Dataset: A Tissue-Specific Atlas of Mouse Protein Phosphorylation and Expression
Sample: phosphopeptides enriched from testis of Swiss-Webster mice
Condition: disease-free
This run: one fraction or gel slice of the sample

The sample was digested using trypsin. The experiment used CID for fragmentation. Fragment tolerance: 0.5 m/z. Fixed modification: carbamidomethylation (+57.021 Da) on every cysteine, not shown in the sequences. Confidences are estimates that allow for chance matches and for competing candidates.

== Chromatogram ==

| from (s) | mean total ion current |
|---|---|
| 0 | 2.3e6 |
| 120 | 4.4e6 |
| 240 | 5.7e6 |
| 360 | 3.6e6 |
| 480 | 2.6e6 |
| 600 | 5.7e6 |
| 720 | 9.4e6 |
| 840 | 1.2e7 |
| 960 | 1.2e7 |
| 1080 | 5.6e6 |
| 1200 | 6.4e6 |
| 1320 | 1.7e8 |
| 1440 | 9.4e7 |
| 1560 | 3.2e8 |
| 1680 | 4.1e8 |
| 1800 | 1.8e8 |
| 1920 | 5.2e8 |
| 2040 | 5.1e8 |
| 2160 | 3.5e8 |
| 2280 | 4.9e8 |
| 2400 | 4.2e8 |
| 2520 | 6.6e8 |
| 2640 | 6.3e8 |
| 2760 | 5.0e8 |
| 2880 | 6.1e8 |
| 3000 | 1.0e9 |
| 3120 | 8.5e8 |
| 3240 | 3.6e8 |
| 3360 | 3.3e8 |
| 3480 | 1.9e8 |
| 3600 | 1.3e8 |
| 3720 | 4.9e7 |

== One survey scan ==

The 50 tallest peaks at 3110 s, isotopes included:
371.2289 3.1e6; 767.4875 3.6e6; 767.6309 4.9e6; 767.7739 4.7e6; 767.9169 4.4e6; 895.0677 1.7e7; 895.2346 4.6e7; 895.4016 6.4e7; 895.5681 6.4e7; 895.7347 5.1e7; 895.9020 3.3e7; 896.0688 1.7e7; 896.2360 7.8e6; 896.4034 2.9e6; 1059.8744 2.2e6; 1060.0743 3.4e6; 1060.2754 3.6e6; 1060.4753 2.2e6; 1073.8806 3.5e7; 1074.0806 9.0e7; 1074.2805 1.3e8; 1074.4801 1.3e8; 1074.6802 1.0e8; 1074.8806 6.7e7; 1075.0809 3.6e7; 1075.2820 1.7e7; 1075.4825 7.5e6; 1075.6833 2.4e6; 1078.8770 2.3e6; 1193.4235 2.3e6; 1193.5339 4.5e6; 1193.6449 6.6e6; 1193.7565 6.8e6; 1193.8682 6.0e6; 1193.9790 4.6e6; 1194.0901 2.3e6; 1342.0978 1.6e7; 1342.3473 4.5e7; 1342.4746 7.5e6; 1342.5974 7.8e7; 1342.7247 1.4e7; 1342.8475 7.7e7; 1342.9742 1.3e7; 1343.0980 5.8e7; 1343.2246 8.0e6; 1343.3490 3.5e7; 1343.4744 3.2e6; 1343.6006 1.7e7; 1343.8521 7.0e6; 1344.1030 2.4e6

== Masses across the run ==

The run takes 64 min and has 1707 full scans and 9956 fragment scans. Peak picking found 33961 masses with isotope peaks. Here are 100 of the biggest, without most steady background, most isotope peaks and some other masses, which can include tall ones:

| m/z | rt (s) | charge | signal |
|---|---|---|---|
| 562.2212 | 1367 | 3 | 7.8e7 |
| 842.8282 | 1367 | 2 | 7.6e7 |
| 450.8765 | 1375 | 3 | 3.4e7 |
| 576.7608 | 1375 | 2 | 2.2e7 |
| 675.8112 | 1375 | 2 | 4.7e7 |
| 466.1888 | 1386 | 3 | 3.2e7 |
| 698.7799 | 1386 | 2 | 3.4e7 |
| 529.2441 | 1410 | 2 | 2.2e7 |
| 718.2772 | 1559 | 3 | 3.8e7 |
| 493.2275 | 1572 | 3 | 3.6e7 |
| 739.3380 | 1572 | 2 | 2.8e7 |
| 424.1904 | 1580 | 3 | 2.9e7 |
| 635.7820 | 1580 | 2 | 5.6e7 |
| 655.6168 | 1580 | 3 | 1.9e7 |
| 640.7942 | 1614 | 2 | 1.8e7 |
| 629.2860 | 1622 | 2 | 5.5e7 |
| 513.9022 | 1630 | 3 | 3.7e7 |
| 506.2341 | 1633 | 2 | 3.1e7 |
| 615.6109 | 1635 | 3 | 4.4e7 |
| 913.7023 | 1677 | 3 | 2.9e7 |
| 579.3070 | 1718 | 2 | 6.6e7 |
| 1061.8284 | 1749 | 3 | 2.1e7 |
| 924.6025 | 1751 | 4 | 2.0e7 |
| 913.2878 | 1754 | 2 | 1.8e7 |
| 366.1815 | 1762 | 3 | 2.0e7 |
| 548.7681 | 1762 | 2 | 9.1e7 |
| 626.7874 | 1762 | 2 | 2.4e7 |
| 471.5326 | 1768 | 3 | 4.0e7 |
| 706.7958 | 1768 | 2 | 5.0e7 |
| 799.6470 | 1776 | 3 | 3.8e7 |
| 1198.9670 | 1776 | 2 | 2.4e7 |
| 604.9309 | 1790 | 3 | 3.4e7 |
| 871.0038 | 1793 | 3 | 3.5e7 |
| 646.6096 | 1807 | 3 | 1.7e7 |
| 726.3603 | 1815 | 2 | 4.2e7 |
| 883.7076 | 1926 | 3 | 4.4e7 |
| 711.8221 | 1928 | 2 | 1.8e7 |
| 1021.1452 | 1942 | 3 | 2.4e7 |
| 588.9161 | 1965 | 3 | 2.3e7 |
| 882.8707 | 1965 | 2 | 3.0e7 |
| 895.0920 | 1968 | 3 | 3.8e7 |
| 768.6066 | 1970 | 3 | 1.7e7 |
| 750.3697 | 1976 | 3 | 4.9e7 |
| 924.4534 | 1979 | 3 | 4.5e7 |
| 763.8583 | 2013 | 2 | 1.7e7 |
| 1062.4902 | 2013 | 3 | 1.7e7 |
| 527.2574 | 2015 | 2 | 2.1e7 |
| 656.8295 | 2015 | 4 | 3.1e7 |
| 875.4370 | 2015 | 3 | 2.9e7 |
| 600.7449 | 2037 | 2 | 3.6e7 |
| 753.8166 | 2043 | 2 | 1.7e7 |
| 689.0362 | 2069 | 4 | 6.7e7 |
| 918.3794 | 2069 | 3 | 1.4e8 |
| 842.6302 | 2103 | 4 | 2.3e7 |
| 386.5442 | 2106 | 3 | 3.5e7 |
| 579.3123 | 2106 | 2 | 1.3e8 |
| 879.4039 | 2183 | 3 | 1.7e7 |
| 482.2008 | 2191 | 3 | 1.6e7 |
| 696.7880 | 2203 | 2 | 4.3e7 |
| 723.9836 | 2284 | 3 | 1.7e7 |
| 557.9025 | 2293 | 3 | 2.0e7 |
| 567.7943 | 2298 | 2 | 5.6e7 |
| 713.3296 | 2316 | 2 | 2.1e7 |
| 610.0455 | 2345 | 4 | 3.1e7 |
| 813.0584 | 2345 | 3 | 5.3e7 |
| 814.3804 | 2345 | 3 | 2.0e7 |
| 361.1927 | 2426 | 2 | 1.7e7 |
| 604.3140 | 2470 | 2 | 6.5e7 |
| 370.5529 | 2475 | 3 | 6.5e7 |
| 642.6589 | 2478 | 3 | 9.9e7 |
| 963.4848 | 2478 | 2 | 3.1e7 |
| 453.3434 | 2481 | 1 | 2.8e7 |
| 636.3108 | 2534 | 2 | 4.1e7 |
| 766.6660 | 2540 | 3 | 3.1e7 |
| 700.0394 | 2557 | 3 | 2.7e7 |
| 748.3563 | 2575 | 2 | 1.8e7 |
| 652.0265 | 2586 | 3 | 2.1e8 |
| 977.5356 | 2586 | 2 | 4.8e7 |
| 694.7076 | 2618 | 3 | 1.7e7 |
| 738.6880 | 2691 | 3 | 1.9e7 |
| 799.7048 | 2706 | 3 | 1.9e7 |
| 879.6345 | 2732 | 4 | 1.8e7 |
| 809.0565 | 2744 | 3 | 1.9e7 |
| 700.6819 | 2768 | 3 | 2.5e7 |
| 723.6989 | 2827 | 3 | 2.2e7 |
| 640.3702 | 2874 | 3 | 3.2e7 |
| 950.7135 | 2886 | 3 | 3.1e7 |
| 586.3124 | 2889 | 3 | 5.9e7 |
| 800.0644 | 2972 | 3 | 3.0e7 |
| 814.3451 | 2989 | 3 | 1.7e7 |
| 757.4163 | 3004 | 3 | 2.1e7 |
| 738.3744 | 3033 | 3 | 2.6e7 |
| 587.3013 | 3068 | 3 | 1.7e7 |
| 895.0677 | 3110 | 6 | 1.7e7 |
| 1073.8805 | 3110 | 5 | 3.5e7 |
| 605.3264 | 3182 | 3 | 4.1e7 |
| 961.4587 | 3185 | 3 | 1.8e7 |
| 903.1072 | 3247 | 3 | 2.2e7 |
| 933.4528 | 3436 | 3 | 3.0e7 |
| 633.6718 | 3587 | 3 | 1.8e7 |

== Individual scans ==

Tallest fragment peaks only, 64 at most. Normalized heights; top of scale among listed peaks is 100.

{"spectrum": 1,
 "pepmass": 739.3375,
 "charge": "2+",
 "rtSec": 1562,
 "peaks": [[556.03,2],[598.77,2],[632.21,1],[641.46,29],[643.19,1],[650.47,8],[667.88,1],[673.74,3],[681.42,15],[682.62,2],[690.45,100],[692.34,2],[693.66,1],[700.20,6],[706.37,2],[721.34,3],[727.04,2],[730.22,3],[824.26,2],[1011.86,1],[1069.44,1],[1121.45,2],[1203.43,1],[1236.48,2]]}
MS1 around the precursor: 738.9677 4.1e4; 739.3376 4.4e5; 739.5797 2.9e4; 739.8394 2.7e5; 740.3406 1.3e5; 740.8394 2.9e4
Peptide: LKS[Phospho]KES[Phospho]LQEAGK - fairly confident
Protein: Monocarboxylate transporter 1 (Slc16a1, P53986)
Interpreted peaks: 1203.43 (b9), 673.74 (y11-H2O 2+), 690.45 (precursor-H3PO4 2+), 730.22 (precursor-H2O 2+)

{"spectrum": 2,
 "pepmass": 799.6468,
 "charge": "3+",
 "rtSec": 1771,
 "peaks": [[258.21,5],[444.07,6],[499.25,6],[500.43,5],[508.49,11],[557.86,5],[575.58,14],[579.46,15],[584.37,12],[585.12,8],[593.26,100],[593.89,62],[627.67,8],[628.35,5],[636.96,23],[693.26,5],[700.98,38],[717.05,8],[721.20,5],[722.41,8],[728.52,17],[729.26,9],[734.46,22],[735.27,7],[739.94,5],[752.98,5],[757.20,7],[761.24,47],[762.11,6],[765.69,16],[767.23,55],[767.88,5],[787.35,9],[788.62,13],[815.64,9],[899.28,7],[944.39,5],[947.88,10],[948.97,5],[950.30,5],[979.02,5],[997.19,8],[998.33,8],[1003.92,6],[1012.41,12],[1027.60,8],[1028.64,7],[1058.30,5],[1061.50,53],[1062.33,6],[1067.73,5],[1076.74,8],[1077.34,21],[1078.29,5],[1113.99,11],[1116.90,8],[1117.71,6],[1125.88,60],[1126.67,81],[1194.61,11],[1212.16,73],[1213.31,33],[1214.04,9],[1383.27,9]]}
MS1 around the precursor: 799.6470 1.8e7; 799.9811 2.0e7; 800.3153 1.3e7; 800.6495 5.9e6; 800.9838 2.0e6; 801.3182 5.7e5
Peptide: KLEKEEEEGISQES[Phospho]S[Phospho]EEEQ - fairly confident
Protein: High mobility group protein HMG-I/HMG-Y (Hmga1, P17095)
Interpreted peaks: 1212.16 (y9), 499.25 (b4), 628.35 (b5 +E), 508.49 (b8 2+ +EEE), 593.26 (b10 2+ +GI), 636.96 (b11 2+ +S), 765.69 (b13 2+ +QE), 1061.50 (b17 2+), 1125.88 (b18 2+ +E), 258.21 (y2-H2O), 899.28 (y7-H3PO4), 584.37 (b10-H2O 2+), 947.88 (b16-H3PO4 2+), 1012.41 (b17-H3PO4 2+), 1077.34 (b18-H3PO4 2+), 1116.90 (b18-H2O 2+), 700.98 (b12 2+ or y5), 767.23 (precursor-H3PO4 3+), 1213.31 (y9 isotope)

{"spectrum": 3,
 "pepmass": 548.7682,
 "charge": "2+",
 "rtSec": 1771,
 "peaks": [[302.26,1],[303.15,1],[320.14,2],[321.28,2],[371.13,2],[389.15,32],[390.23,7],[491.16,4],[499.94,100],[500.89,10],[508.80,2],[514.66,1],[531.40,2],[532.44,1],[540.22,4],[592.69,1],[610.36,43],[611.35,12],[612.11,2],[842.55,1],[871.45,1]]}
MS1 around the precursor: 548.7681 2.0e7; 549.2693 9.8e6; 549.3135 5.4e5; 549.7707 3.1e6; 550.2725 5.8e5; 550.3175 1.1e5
Peptide: RYS[Phospho]PPIQR - confident
Protein: Serine/arginine repetitive matrix protein 1 (Srrm1, Q52KI8)
Interpreted peaks: 610.36 (y5), 842.55 (y7-H3PO4), 389.15 (b3-H3PO4 or y6 2+), 499.94 (precursor-H3PO4 2+), 611.35 (y5 isotope)

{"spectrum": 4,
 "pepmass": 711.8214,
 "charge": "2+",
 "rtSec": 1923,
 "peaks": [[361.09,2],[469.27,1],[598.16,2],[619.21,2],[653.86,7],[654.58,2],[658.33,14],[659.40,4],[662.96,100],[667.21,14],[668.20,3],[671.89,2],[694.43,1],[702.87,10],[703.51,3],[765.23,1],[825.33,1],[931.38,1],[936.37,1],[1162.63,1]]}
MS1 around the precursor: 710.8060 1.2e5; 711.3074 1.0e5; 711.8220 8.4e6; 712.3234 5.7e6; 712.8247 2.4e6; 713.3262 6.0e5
Peptide: [Gln->pyro-Glu]-QGSGRES[Phospho]PSLVSR - fairly confident
Protein: Ataxin-2-like protein (Atxn2l, Q7TQH0)
Interpreted peaks: 361.09 (y3 +VSR), 658.33 (y6 +PSL), 598.16 (b6), 765.23 (b7 +S[Phospho]), 936.37 (y8-H2O), 667.21 (b7-H3PO4), 662.96 (precursor-H3PO4 2+), 702.87 (precursor-H2O 2+), 703.51 (precursor-NH3 2+), 659.40 (y6 isotope), 668.20 (b7-H3PO4 isotope)

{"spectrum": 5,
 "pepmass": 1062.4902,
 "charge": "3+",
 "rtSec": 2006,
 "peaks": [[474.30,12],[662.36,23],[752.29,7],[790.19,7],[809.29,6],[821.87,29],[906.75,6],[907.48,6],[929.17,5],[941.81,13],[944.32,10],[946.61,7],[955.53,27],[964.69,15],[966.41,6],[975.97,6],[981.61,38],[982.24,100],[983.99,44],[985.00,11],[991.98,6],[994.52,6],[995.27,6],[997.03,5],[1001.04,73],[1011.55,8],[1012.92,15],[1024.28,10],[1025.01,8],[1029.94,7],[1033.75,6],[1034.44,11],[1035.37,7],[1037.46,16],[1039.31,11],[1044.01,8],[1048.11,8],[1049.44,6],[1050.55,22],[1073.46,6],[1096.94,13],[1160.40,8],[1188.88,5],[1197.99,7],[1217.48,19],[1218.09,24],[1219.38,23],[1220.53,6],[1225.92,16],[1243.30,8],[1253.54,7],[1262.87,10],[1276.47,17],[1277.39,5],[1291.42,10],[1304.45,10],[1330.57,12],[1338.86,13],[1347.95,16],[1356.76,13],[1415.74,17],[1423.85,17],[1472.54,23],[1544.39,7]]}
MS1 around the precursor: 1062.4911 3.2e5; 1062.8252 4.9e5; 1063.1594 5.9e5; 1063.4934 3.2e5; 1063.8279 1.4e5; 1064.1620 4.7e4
Peptide: GGAGP[Oxidation]P[Oxidation]GPEGGKGPAGPP[Oxidation]GPP[Oxidation]GASGSP[Oxidation]GLQGMP[Oxidation]GER - tentative; else GGAGPP[Oxidation]GP[Oxidation]EGGKGPAGPP[Oxidation]GPP[Oxidation]GASGSP[Oxidation]GLQGMP[Oxidation]GER - doubtful
The doubt is over which residue is modified.
Protein: Collagen alpha-1(III) chain (Col3a1, P08121), if the peptide is right
Interpreted peaks, assuming the first: 474.30 (y4), 662.36 (y6 +GM), 790.19 (y7 +Q), 1073.46 (y10 +P[Oxidation]GL), 1217.48 (y12 +GS), 1304.45 (y13 +S), 821.87 (y17 2+), 955.53 (y20 2+ +PP[Oxidation]G), 983.99 (y21 2+ +G), 1096.94 (y24 2+ +GPA), 1188.88 (y26 2+ +GK), 1330.57 (y29 2+ +PEG), 1415.74 (y31 2+ +P[Oxidation]G), 944.32 (y31 3+), 1472.54 (y32 2+ +P[Oxidation]), 982.24 (y32 3+), 1001.04 (y33 3+ +G), 752.29 (b9), 809.29 (b10 +G), 994.52 (b12 +GK), 1219.38 (b15 +GPA), 1276.47 (b16 +G), 941.81 (b23 2+), 1262.87 (b30 2+), 1291.42 (b31 2+ +G), 1356.76 (b32 2+ +M), 1034.44 (b13-NH3), 1253.54 (b30-H2O 2+), 966.41 (a12), 1035.37 (b13-NH3 isotope), 1220.53 (b15 isotope), 1277.39 (b16 isotope)

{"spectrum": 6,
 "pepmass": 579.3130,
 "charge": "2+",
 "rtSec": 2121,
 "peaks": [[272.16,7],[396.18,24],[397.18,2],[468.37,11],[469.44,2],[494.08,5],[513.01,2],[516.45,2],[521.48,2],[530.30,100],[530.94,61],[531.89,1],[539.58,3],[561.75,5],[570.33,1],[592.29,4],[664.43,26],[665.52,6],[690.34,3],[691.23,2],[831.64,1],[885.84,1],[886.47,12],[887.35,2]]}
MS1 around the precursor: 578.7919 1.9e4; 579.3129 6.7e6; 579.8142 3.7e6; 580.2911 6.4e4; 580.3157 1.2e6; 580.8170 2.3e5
Peptide: GRLS[Phospho]PVPVPR - confident
Protein: RNA-binding protein Raly (Raly, Q64012)
Interpreted peaks: 272.16 (y2 +PR), 468.37 (y4 +PV), 664.43 (y6 +PV), 494.08 (b4), 690.34 (b6 +PV), 886.47 (b8 +PV), 396.18 (b4-H3PO4), 592.29 (b6-H3PO4), 530.30 (precursor-H3PO4 2+), 397.18 (b4-H3PO4 isotope), 469.44 (y4 isotope), 665.52 (y6 isotope), 887.35 (b8 isotope)

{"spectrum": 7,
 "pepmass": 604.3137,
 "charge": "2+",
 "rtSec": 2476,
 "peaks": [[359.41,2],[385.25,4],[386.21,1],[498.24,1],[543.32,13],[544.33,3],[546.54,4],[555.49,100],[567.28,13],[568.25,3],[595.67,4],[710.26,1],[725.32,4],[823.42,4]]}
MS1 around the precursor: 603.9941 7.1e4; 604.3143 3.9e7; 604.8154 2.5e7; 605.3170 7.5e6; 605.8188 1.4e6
Peptide: RIDIS[Phospho]PSALR - fairly confident
Protein: Bcl-2-associated transcription factor 1 (Bclaf1, Q8K019)
Interpreted peaks: 543.32 (y5), 823.42 (y7 +IS[Phospho]), 385.25 (b3 +RID), 498.24 (b4 +I), 725.32 (y7-H3PO4), 567.28 (b5-H3PO4), 555.49 (precursor-H3PO4 2+), 386.21 (b3 isotope), 544.33 (y5 isotope), 568.25 (b5-H3PO4 isotope)

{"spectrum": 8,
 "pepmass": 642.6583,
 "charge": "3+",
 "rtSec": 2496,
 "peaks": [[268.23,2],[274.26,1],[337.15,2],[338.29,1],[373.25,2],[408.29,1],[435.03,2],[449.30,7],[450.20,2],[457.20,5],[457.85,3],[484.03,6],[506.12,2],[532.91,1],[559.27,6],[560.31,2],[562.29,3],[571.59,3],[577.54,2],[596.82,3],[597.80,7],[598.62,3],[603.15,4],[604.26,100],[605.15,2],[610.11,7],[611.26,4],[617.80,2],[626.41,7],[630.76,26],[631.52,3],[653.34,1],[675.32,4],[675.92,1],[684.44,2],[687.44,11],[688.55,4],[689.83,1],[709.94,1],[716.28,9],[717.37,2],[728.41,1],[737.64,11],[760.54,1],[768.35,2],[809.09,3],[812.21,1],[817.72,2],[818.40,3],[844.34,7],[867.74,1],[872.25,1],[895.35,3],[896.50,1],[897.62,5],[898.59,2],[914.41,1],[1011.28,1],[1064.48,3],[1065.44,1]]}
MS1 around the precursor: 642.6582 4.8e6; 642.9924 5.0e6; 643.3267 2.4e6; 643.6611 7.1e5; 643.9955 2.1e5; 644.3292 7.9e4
Peptide: ERS[Phospho]PALKS[Phospho]PLQSVVVR - confident
Protein: Thyroid hormone receptor-associated protein 3 (Thrap3, Q569Z6)
Interpreted peaks: 559.27 (y5), 687.44 (y6 +Q), 897.62 (y8 +PL), 449.30 (y8 2+), 1064.48 (y9 +S[Phospho]), 596.82 (y10 2+ +K), 737.64 (y13 2+ +PAL), 484.03 (y9-H3PO4 2+), 603.15 (b5-H2O), 716.28 (b6-H2O), 844.34 (b7-H2O), 571.59 (b10-H3PO4 2+), 675.32 (b11-H2O 2+), 604.26 (y11-H3PO4 2+ or b5-NH3), 560.31 (y5 isotope), 898.59 (y8 isotope), 1065.44 (y9 isotope)

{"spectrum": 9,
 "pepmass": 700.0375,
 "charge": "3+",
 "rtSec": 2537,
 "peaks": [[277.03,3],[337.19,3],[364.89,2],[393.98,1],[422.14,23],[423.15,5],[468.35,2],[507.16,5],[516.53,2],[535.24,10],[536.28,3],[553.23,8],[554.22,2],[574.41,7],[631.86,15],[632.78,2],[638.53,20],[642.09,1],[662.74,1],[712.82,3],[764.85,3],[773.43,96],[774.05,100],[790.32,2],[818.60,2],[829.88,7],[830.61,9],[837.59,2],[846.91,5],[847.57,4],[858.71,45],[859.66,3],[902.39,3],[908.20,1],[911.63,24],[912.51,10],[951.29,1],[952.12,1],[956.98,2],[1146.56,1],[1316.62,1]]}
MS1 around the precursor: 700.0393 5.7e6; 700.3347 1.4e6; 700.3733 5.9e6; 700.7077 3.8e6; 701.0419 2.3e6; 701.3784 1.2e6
Peptide: EGPVGLP[Oxidation]GIDGRP[Oxidation]GPIGPAGPR - doubtful
Protein: Collagen alpha-2(I) chain (Col1a2, Q01149), if the peptide is right
Interpreted peaks: 631.86 (y13 2+), 829.88 (y17 2+), 858.71 (y18 2+ +G), 553.23 (b6), 422.14 (b5-H2O), 535.24 (b6-H2O), 423.15 (b5-H2O isotope)

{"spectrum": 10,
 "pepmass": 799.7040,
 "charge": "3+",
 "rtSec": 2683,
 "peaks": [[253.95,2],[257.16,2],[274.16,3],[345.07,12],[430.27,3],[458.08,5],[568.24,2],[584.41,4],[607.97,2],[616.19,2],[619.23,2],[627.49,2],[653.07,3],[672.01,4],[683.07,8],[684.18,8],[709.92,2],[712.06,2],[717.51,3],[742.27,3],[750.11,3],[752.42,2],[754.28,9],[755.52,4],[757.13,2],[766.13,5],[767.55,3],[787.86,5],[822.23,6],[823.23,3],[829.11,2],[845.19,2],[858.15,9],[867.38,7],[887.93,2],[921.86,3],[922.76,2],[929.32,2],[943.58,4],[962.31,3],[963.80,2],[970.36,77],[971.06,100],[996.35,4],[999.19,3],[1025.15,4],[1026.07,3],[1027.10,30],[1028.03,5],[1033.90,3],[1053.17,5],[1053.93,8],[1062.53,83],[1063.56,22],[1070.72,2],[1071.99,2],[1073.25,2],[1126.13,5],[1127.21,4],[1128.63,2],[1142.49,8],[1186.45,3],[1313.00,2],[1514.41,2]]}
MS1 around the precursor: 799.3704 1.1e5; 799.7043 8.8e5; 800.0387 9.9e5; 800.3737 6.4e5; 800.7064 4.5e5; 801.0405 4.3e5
Peptide: LCAIPNLRENYGELADCCTK - confident
Protein: Albumin (Alb, P07724)
Interpreted peaks: 683.07 (y5), 754.28 (y6 +A), 867.38 (y7 +L), 996.35 (y8 +E), 921.86 (y15 2+), 970.36 (y16 2+ +P), 1027.10 (y17 2+ +I), 1062.53 (y18 2+ +A), 1142.49 (y19 2+ +C), 274.16 (b2 +LC), 345.07 (b3 +A), 458.08 (b4 +I), 766.13 (b13 2+), 822.23 (b14 2+ +L), 858.15 (b15 2+ +A), 1126.13 (b19 2+), 430.27 (a4), 1053.93 (y18-NH3 2+ or y18-H2O 2+)

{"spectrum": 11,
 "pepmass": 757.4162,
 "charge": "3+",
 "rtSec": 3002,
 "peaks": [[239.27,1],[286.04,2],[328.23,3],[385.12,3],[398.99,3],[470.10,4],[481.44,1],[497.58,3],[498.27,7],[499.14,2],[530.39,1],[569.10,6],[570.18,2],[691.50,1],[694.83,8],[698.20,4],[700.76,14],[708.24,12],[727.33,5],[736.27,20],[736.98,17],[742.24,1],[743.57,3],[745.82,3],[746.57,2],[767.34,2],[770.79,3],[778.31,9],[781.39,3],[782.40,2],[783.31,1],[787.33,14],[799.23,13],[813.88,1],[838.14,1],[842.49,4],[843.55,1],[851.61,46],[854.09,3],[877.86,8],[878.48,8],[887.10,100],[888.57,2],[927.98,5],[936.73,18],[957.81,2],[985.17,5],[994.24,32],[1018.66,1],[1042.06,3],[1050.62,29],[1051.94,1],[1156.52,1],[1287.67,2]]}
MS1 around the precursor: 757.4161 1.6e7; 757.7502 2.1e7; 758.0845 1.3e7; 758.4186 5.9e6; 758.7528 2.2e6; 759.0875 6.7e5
Peptide: AVLDVAETGTEAAAATGVIGGIRK - fairly confident
Protein: Serine protease inhibitor A3K (Serpina3k, P07759)
Interpreted peaks: 708.24 (y15 2+), 787.33 (y17 2+ +TG), 851.61 (y18 2+ +E), 887.10 (y19 2+ +A), 936.73 (y20 2+ +V), 994.24 (y21 2+ +D), 1050.62 (y22 2+ +L), 700.76 (y22 3+), 398.99 (b4), 498.27 (b5 +V), 569.10 (b6 +A), 698.20 (b7 +E), 286.04 (y2-NH3), 842.49 (y18-H2O 2+), 877.86 (y19-H2O 2+), 694.83 (y22-H2O 3+), 736.27 (y16 2+ or b16 2+), 778.31 (y17-NH3 2+ or y17-H2O 2+), 799.23 (b8 or y8), 499.14 (b5 isotope), 570.18 (b6 isotope)

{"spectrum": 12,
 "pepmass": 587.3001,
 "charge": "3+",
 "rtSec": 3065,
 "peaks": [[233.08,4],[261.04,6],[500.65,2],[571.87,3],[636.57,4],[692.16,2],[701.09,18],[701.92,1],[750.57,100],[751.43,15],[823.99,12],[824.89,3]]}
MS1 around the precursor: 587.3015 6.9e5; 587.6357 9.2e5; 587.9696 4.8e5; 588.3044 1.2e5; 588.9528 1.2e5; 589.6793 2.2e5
Peptide: IFVEESVYDEFVKR - fairly confident
Protein: Aldehyde dehydrogenase 1A1 (Aldh1a1, P24549)
Interpreted peaks: 571.87 (y9 2+), 636.57 (y10 2+ +E), 701.09 (y11 2+ +E), 750.57 (y12 2+ +V), 823.99 (y13 2+ +F), 261.04 (b2 +IF), 233.08 (a2)

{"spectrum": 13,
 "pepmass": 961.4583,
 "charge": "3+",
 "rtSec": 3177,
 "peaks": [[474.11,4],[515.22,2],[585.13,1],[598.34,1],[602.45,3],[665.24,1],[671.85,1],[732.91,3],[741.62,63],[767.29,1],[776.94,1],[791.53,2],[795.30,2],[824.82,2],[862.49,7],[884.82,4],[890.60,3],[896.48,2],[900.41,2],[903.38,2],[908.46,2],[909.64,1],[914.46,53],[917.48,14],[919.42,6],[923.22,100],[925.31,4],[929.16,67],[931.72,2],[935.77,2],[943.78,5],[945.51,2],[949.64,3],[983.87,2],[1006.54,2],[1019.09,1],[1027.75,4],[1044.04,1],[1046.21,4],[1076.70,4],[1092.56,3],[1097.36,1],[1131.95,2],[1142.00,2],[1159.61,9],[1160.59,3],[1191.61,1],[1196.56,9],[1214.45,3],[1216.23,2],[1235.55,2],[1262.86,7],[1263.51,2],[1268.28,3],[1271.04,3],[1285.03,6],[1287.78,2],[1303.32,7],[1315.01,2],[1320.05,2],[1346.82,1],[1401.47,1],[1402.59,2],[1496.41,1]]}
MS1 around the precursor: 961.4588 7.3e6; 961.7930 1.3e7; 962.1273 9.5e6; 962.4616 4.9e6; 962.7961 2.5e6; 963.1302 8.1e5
Peptide: DKDDQEWESTS[Phospho]PPKPTVFISGVIAR - leaning; else DKDDQEWES[Phospho]TSPPKPTVFISGVIAR - doubtful
The doubt is over which residue is modified.
Protein: Death-associated protein 1 (Dap, Q91XC8)
Interpreted peaks, assuming the first: 1159.61 (y11), 741.62 (y14 2+ +PPK), 1076.70 (y19 2+), 1320.05 (y23 2+), 923.22 (y24 3+ +K), 474.11 (b4), 917.48 (b7 +QEW), 1046.21 (b8 +E), 1027.75 (y19-H3PO4 2+), 1271.04 (y23-H3PO4 2+), 1196.56 (y21-NH3 2+ or y21-H2O 2+), 929.16 (precursor-H3PO4 3+), 1160.59 (y11 isotope)

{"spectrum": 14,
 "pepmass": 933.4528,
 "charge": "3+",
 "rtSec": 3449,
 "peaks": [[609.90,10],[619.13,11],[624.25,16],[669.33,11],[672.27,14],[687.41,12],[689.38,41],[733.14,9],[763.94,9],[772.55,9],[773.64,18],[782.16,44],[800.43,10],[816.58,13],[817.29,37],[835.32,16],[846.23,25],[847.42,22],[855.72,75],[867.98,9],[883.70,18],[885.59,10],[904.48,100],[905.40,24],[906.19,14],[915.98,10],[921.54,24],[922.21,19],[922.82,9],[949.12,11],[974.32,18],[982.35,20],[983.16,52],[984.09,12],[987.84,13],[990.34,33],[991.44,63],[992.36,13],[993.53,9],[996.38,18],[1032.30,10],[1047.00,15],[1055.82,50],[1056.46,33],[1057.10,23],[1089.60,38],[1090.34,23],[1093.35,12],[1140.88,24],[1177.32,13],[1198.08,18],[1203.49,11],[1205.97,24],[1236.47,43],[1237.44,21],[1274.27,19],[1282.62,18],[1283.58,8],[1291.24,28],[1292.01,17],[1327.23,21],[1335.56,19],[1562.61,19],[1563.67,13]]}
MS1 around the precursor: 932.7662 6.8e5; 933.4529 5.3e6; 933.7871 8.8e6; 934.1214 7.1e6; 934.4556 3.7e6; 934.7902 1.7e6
Peptide: SGPFGQIFRPDNFVFGQSGAGNNWAK - confident
Protein: Tubulin beta-4B chain (Tubb4b, P68372) (or a close relative)
Interpreted peaks: 689.38 (y6), 817.29 (y8 +GA), 904.48 (y9 +S), 1032.30 (y10 +Q), 1089.60 (y11 +G), 1236.47 (y12 +F), 1335.56 (y13 +V), 983.16 (y18 2+), 1056.46 (y19 2+ +F), 1177.32 (y21 2+ +QI), 1205.97 (y22 2+ +G), 885.59 (y24 3+ +PF), 687.41 (b7), 990.34 (b9 +FR), 1562.61 (b14), 782.16 (b14 2+), 855.72 (b15 2+ +F), 883.70 (b16 2+ +G), 991.44 (b18 2+ +QS), 1055.82 (b20 2+ +GA), 1140.88 (b22 2+ +GN), 1198.08 (b23 2+ +N), 1291.24 (b24 2+ +W), 672.27 (y6-NH3), 669.33 (b7-H2O), 905.40 (y9 isotope), 1237.44 (y12 isotope), 1563.67 (b14 isotope)

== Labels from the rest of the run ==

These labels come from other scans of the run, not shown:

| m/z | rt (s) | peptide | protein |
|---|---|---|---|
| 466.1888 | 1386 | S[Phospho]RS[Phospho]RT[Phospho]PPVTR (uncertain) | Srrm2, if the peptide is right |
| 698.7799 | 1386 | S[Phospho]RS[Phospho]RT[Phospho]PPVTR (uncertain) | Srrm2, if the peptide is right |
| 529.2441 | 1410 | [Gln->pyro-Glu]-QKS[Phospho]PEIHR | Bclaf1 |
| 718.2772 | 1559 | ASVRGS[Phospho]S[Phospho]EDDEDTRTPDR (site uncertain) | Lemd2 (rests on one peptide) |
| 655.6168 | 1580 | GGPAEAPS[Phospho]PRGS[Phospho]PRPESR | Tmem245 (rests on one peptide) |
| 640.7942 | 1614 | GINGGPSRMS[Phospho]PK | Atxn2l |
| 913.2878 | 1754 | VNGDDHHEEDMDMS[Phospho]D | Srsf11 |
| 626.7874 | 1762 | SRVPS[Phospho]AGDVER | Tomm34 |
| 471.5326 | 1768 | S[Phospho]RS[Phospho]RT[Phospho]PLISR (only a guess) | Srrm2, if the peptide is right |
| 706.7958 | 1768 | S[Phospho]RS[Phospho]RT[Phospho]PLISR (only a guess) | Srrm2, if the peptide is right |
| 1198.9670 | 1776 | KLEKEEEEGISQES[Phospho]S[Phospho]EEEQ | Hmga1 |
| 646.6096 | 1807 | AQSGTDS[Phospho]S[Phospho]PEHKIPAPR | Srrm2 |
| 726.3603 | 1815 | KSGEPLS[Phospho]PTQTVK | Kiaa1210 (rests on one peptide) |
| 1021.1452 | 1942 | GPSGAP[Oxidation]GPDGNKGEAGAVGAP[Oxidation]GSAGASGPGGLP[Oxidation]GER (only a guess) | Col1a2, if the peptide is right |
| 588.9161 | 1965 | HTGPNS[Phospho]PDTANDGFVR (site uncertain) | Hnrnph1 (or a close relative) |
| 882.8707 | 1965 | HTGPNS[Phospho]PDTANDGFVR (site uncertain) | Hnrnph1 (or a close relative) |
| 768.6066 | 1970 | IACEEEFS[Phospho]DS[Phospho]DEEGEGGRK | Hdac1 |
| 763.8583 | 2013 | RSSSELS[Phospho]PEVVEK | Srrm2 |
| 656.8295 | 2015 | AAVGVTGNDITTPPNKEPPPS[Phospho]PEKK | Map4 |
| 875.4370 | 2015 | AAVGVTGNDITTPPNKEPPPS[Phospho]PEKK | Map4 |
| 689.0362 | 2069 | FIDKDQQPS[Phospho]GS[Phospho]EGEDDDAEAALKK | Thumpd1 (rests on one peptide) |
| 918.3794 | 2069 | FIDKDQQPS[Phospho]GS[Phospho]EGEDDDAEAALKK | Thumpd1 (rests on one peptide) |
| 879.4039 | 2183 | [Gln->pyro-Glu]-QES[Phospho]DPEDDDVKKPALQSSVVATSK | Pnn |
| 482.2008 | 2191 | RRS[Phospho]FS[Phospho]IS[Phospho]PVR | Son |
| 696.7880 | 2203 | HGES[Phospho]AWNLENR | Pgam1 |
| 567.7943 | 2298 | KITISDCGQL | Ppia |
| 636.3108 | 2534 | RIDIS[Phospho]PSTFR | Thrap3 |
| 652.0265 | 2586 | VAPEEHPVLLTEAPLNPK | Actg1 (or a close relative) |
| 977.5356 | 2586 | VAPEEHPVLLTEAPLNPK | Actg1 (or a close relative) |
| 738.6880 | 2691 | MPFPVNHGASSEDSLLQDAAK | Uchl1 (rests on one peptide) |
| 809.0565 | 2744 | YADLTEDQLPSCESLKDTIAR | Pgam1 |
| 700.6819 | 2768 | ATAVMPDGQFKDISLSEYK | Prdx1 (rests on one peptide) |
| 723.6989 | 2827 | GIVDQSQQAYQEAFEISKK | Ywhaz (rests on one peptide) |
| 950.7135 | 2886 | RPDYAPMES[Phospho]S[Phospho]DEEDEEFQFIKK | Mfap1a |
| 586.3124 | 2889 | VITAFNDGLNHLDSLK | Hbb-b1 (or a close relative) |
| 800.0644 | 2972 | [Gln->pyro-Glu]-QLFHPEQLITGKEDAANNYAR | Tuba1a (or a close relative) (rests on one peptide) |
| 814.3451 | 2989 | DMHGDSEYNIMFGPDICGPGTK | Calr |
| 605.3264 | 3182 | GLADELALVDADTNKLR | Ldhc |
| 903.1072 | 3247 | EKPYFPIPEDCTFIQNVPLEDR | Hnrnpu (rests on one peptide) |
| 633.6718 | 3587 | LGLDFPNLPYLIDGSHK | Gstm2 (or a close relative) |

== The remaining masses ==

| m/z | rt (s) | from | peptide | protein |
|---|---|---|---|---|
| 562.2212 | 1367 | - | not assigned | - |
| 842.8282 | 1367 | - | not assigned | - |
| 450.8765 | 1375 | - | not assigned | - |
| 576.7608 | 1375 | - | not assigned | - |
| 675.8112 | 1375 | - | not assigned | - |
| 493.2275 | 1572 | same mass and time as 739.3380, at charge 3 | LKS[Phospho]KES[Phospho]LQEAGK | Slc16a1 |
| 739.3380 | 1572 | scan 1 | LKS[Phospho]KES[Phospho]LQEAGK | Slc16a1 |
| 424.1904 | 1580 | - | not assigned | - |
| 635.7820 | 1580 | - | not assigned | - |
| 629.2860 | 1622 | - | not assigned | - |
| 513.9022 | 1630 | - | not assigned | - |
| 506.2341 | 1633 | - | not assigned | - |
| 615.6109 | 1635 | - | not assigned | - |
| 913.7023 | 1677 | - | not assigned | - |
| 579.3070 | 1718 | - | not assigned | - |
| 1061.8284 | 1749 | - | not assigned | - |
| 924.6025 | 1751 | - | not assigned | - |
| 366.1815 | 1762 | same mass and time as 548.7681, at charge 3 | RYS[Phospho]PPIQR | Srrm1 |
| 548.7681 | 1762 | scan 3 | RYS[Phospho]PPIQR | Srrm1 |
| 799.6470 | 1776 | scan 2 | KLEKEEEEGISQES[Phospho]S[Phospho]EEEQ | Hmga1 |
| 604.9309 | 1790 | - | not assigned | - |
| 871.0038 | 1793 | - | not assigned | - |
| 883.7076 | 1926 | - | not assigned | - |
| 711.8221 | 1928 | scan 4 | [Gln->pyro-Glu]-QGSGRES[Phospho]PSLVSR | Atxn2l |
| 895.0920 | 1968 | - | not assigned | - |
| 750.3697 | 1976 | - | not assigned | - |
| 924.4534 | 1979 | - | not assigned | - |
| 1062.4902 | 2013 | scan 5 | GGAGP[Oxidation]P[Oxidation]GPEGGKGPAGPP[Oxidation]GPP[Oxidation]GASGSP[Oxidation]GLQGMP[Oxidation]GER (only a guess) | Col3a1, if the peptide is right |
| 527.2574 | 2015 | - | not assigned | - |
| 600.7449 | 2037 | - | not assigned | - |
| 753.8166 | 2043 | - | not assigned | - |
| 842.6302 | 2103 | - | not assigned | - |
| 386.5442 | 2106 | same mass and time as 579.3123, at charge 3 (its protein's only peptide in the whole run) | GRLS[Phospho]PVPVPR | Raly (rests on one peptide) |
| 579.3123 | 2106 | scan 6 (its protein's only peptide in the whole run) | GRLS[Phospho]PVPVPR | Raly (rests on one peptide) |
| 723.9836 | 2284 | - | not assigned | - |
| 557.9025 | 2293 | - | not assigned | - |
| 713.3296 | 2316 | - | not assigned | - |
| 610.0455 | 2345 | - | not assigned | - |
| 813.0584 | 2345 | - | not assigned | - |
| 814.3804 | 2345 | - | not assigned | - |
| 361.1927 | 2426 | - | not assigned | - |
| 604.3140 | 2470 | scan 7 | RIDIS[Phospho]PSALR | Bclaf1 |
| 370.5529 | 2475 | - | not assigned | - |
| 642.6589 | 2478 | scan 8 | ERS[Phospho]PALKS[Phospho]PLQSVVVR | Thrap3 |
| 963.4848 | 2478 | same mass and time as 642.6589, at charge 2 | ERS[Phospho]PALKS[Phospho]PLQSVVVR | Thrap3 |
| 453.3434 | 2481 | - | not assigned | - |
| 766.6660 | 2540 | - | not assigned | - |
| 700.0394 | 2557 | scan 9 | EGPVGLP[Oxidation]GIDGRP[Oxidation]GPIGPAGPR (only a guess) | Col1a2, if the peptide is right |
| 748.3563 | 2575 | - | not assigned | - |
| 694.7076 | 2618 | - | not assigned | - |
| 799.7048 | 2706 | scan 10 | LCAIPNLRENYGELADCCTK | Alb |
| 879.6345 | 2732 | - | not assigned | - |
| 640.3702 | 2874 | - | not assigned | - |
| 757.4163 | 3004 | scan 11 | AVLDVAETGTEAAAATGVIGGIRK | Serpina3k |
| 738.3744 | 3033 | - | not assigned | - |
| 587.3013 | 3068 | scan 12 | IFVEESVYDEFVKR | Aldh1a1 |
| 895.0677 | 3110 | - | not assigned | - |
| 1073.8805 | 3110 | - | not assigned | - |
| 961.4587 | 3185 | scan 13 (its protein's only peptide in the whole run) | DKDDQEWESTS[Phospho]PPKPTVFISGVIAR (site uncertain) | Dap (rests on one peptide) |
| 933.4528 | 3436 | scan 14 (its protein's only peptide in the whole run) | SGPFGQIFRPDNFVFGQSGAGNNWAK | Tubb4b (or a close relative) (rests on one peptide) |

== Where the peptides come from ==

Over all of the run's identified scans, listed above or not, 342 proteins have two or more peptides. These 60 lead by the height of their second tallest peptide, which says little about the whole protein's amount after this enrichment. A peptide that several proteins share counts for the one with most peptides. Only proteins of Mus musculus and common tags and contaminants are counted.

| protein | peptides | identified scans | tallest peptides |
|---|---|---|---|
| Serine/arginine repetitive matrix protein 2 (Srrm2, Q8BTI8) | 23 | 59 | 6.6e7 5.0e7 3.4e7 |
| Thyroid hormone receptor-associated protein 3 (Thrap3, Q569Z6) | 5 | 8 | 9.9e7 4.1e7 3.5e6 |
| Serine/arginine repetitive matrix protein 1 (Srrm1, Q52KI8) | 12 | 35 | 9.1e7 2.8e7 1.3e7 |
| Collagen alpha-2(I) chain (Col1a2, Q01149) | 3 | 5 | 2.7e7 2.4e7 8.8e6 |
| Bcl-2-associated transcription factor 1 (Bclaf1, Q8K019) | 9 | 15 | 6.5e7 2.2e7 7.9e6 |
| Phosphoglycerate mutase 1 (Pgam1, Q9DBJ1) | 3 | 6 | 4.3e7 1.9e7 1.1e6 |
| Albumin (Alb, P07724) | 13 | 19 | 1.9e7 1.8e7 1.3e7 |
| Ataxin-2-like protein (Atxn2l, Q7TQH0) | 3 | 5 | 1.8e7 1.8e7 1.2e7 |
| Calreticulin (Calr, P14211) | 3 | 11 | 2.1e7 1.7e7 4.2e5 |
| Endoplasmin (Hsp90b1, P08113) | 3 | 5 | 1.8e7 1.6e7 6.2e5 |
| 60 kDa heat shock protein, mitochondrial (Hspd1, P63038) | 5 | 9 | 1.5e7 1.1e7 9.2e6 |
| L-lactate dehydrogenase C chain (Ldhc, P00342) | 4 | 9 | 4.1e7 1.0e7 2.0e6 |
| Serine protease inhibitor A3K (Serpina3k, P07759) | 4 | 9 | 2.1e7 8.4e6 1.5e6 |
| Vimentin (Vim, P20152) | 5 | 7 | 8.2e6 7.9e6 1.5e6 |
| Endoplasmic reticulum chaperone BiP (Hspa5, P20029) | 4 | 12 | 7.3e6 7.3e6 6.4e6 |
| ATP synthase F(1) complex catalytic subunit beta, mitochondrial (Atp5f1b, P56480) | 3 | 5 | 1.6e7 7.3e6 2.3e4 |
| Actin, cytoplasmic 2 (Actg1, P63260) (or a close relative) | 4 | 10 | 2.1e8 7.2e6 1.7e6 |
| Guanidinoacetate N-methyltransferase (Gamt, O35969) | 2 | 3 | 1.0e7 7.1e6 |
| Alpha-2-HS-glycoprotein (Ahsg, P29699) | 2 | 6 | 8.9e6 6.3e6 |
| Synaptonemal complex protein 2 (Sycp2, Q9CUU3) | 5 | 9 | 7.2e6 5.7e6 2.2e6 |
| Zinc finger CCCH domain-containing protein 13 (Zc3h13, E9Q784) | 4 | 5 | 1.4e7 5.7e6 4.8e4 |
| Stress-70 protein, mitochondrial (Hspa9, P38647) | 3 | 7 | 6.2e6 5.6e6 2.4e6 |
| PC4 and SFRS1-interacting protein (Psip1, Q99JF8) | 3 | 10 | 3.5e7 5.4e6 2.0e5 |
| Microtubule-associated protein 4 (Map4, P27546) | 3 | 5 | 2.9e7 4.9e6 0 |
| Elongation factor 1-beta (Eef1b, O70251) | 3 | 4 | 5.4e6 4.6e6 4.4e5 |
| Ubiquitin-conjugating enzyme E2 L3 (Ube2l3, P68037) | 3 | 4 | 7.3e6 4.3e6 8.9e5 |
| Fatty acid synthase (Fasn, P19096) | 2 | 4 | 5.6e6 3.9e6 |
| Pericentriolar material 1 protein (Pcm1, Q9R0L6) | 6 | 10 | 1.1e7 3.7e6 1.6e6 |
| ATPase MORC2A (Morc2a, Q69ZX6) | 3 | 6 | 4.5e6 3.5e6 2.0e6 |
| Hypoxia up-regulated protein 1 (Hyou1, Q9JKR6) | 3 | 5 | 9.7e6 3.5e6 3.2e6 |
| Collagen alpha-3(VI) chain (Col6a3, E9PWQ3) | 3 | 5 | 4.2e6 3.5e6 2.4e6 |
| Isocitrate dehydrogenase [NADP] cytoplasmic (Idh1, O88844) | 3 | 4 | 4.8e6 3.0e6 1.8e6 |
| Heterogeneous nuclear ribonucleoprotein H (Hnrnph1, O35737) | 4 | 6 | 2.3e7 2.9e6 1.3e6 |
| Eukaryotic translation initiation factor 5 (Eif5, P59325) | 3 | 4 | 5.7e6 2.9e6 1.9e4 |
| Heat shock cognate 71 kDa protein (Hspa8, P63017) | 9 | 11 | 1.4e8 2.8e6 2.5e6 |
| Pinin (Pnn, O35691) | 4 | 4 | 1.7e7 2.8e6 1.4e6 |
| Phosphoglycerate kinase 1 (Pgk1, P09411) | 2 | 3 | 5.6e6 2.8e6 |
| RuvB-like 1 (Ruvbl1, P60122) | 2 | 3 | 3.8e6 2.8e6 |
| Phostensin (Ppp1r18, Q8BQ30) | 2 | 2 | 6.2e6 2.8e6 |
| Talin-1 (Tln1, P26039) | 3 | 4 | 2.8e6 2.7e6 4.1e5 |
| Heat shock-related 70 kDa protein 2 (Hspa2, P17156) | 2 | 5 | 4.7e6 2.6e6 |
| Protein disulfide-isomerase (P4hb, P09103) | 3 | 4 | 6.7e6 2.5e6 8.1e5 |
| Cilia- and flagella-associated protein 97 (Cfap97, Q6ZPR1) | 2 | 4 | 1.0e7 2.3e6 |
| Probable ATP-dependent RNA helicase DDX6 (Ddx6, P54823) | 2 | 4 | 2.7e6 2.3e6 |
| Mediator of DNA damage checkpoint protein 1 (Mdc1, Q5PSV9) | 3 | 14 | 1.2e7 2.2e6 0 |
| Cullin-associated NEDD8-dissociated protein 1 (Cand1, Q6ZQ38) | 3 | 3 | 3.1e6 2.2e6 2.2e5 |
| Polyadenylate-binding protein 1 (Pabpc1, P29341) | 2 | 3 | 6.8e6 2.2e6 |
| Inosine-5'-monophosphate dehydrogenase 2 (Impdh2, P24547) | 2 | 2 | 3.0e6 2.1e6 |
| ATP-dependent RNA helicase A (Dhx9, O70133) | 4 | 4 | 3.4e6 2.0e6 4.7e5 |
| Neutral alpha-glucosidase AB (Ganab, Q8BHN3) | 3 | 4 | 2.5e6 2.0e6 3.3e5 |
| Histone deacetylase 1 (Hdac1, O09106) | 3 | 4 | 1.7e7 2.0e6 1.1e6 |
| Non-selective voltage-gated ion channel VDAC2 (Vdac2, Q60930) | 2 | 3 | 2.2e6 2.0e6 |
| Hemoglobin subunit beta-1 (Hbb-b1, P02088) | 4 | 6 | 5.9e7 1.9e6 7.5e5 |
| Palladin (Palld, Q9ET54) | 2 | 6 | 2.1e6 1.9e6 |
| Splicing factor 3B subunit 1 (Sf3b1, Q99NB9) | 3 | 5 | 2.8e6 1.9e6 9.5e5 |
| m7GpppX diphosphatase (Dcps, Q9DAR7) | 2 | 4 | 2.8e6 1.9e6 |
| T-complex protein 1 subunit beta (Cct2, P80314) | 2 | 3 | 1.1e7 1.9e6 |
| AHNAK nucleoprotein (Ahnak, E9Q616) | 9 | 10 | 3.1e6 1.8e6 1.6e6 |
| Heat shock protein HSP 90-beta (Hsp90ab1, P11499) | 3 | 4 | 4.8e6 1.8e6 4.8e5 |
| U1 small nuclear ribonucleoprotein C (Snrpc, Q62241) | 2 | 3 | 6.6e6 1.8e6 |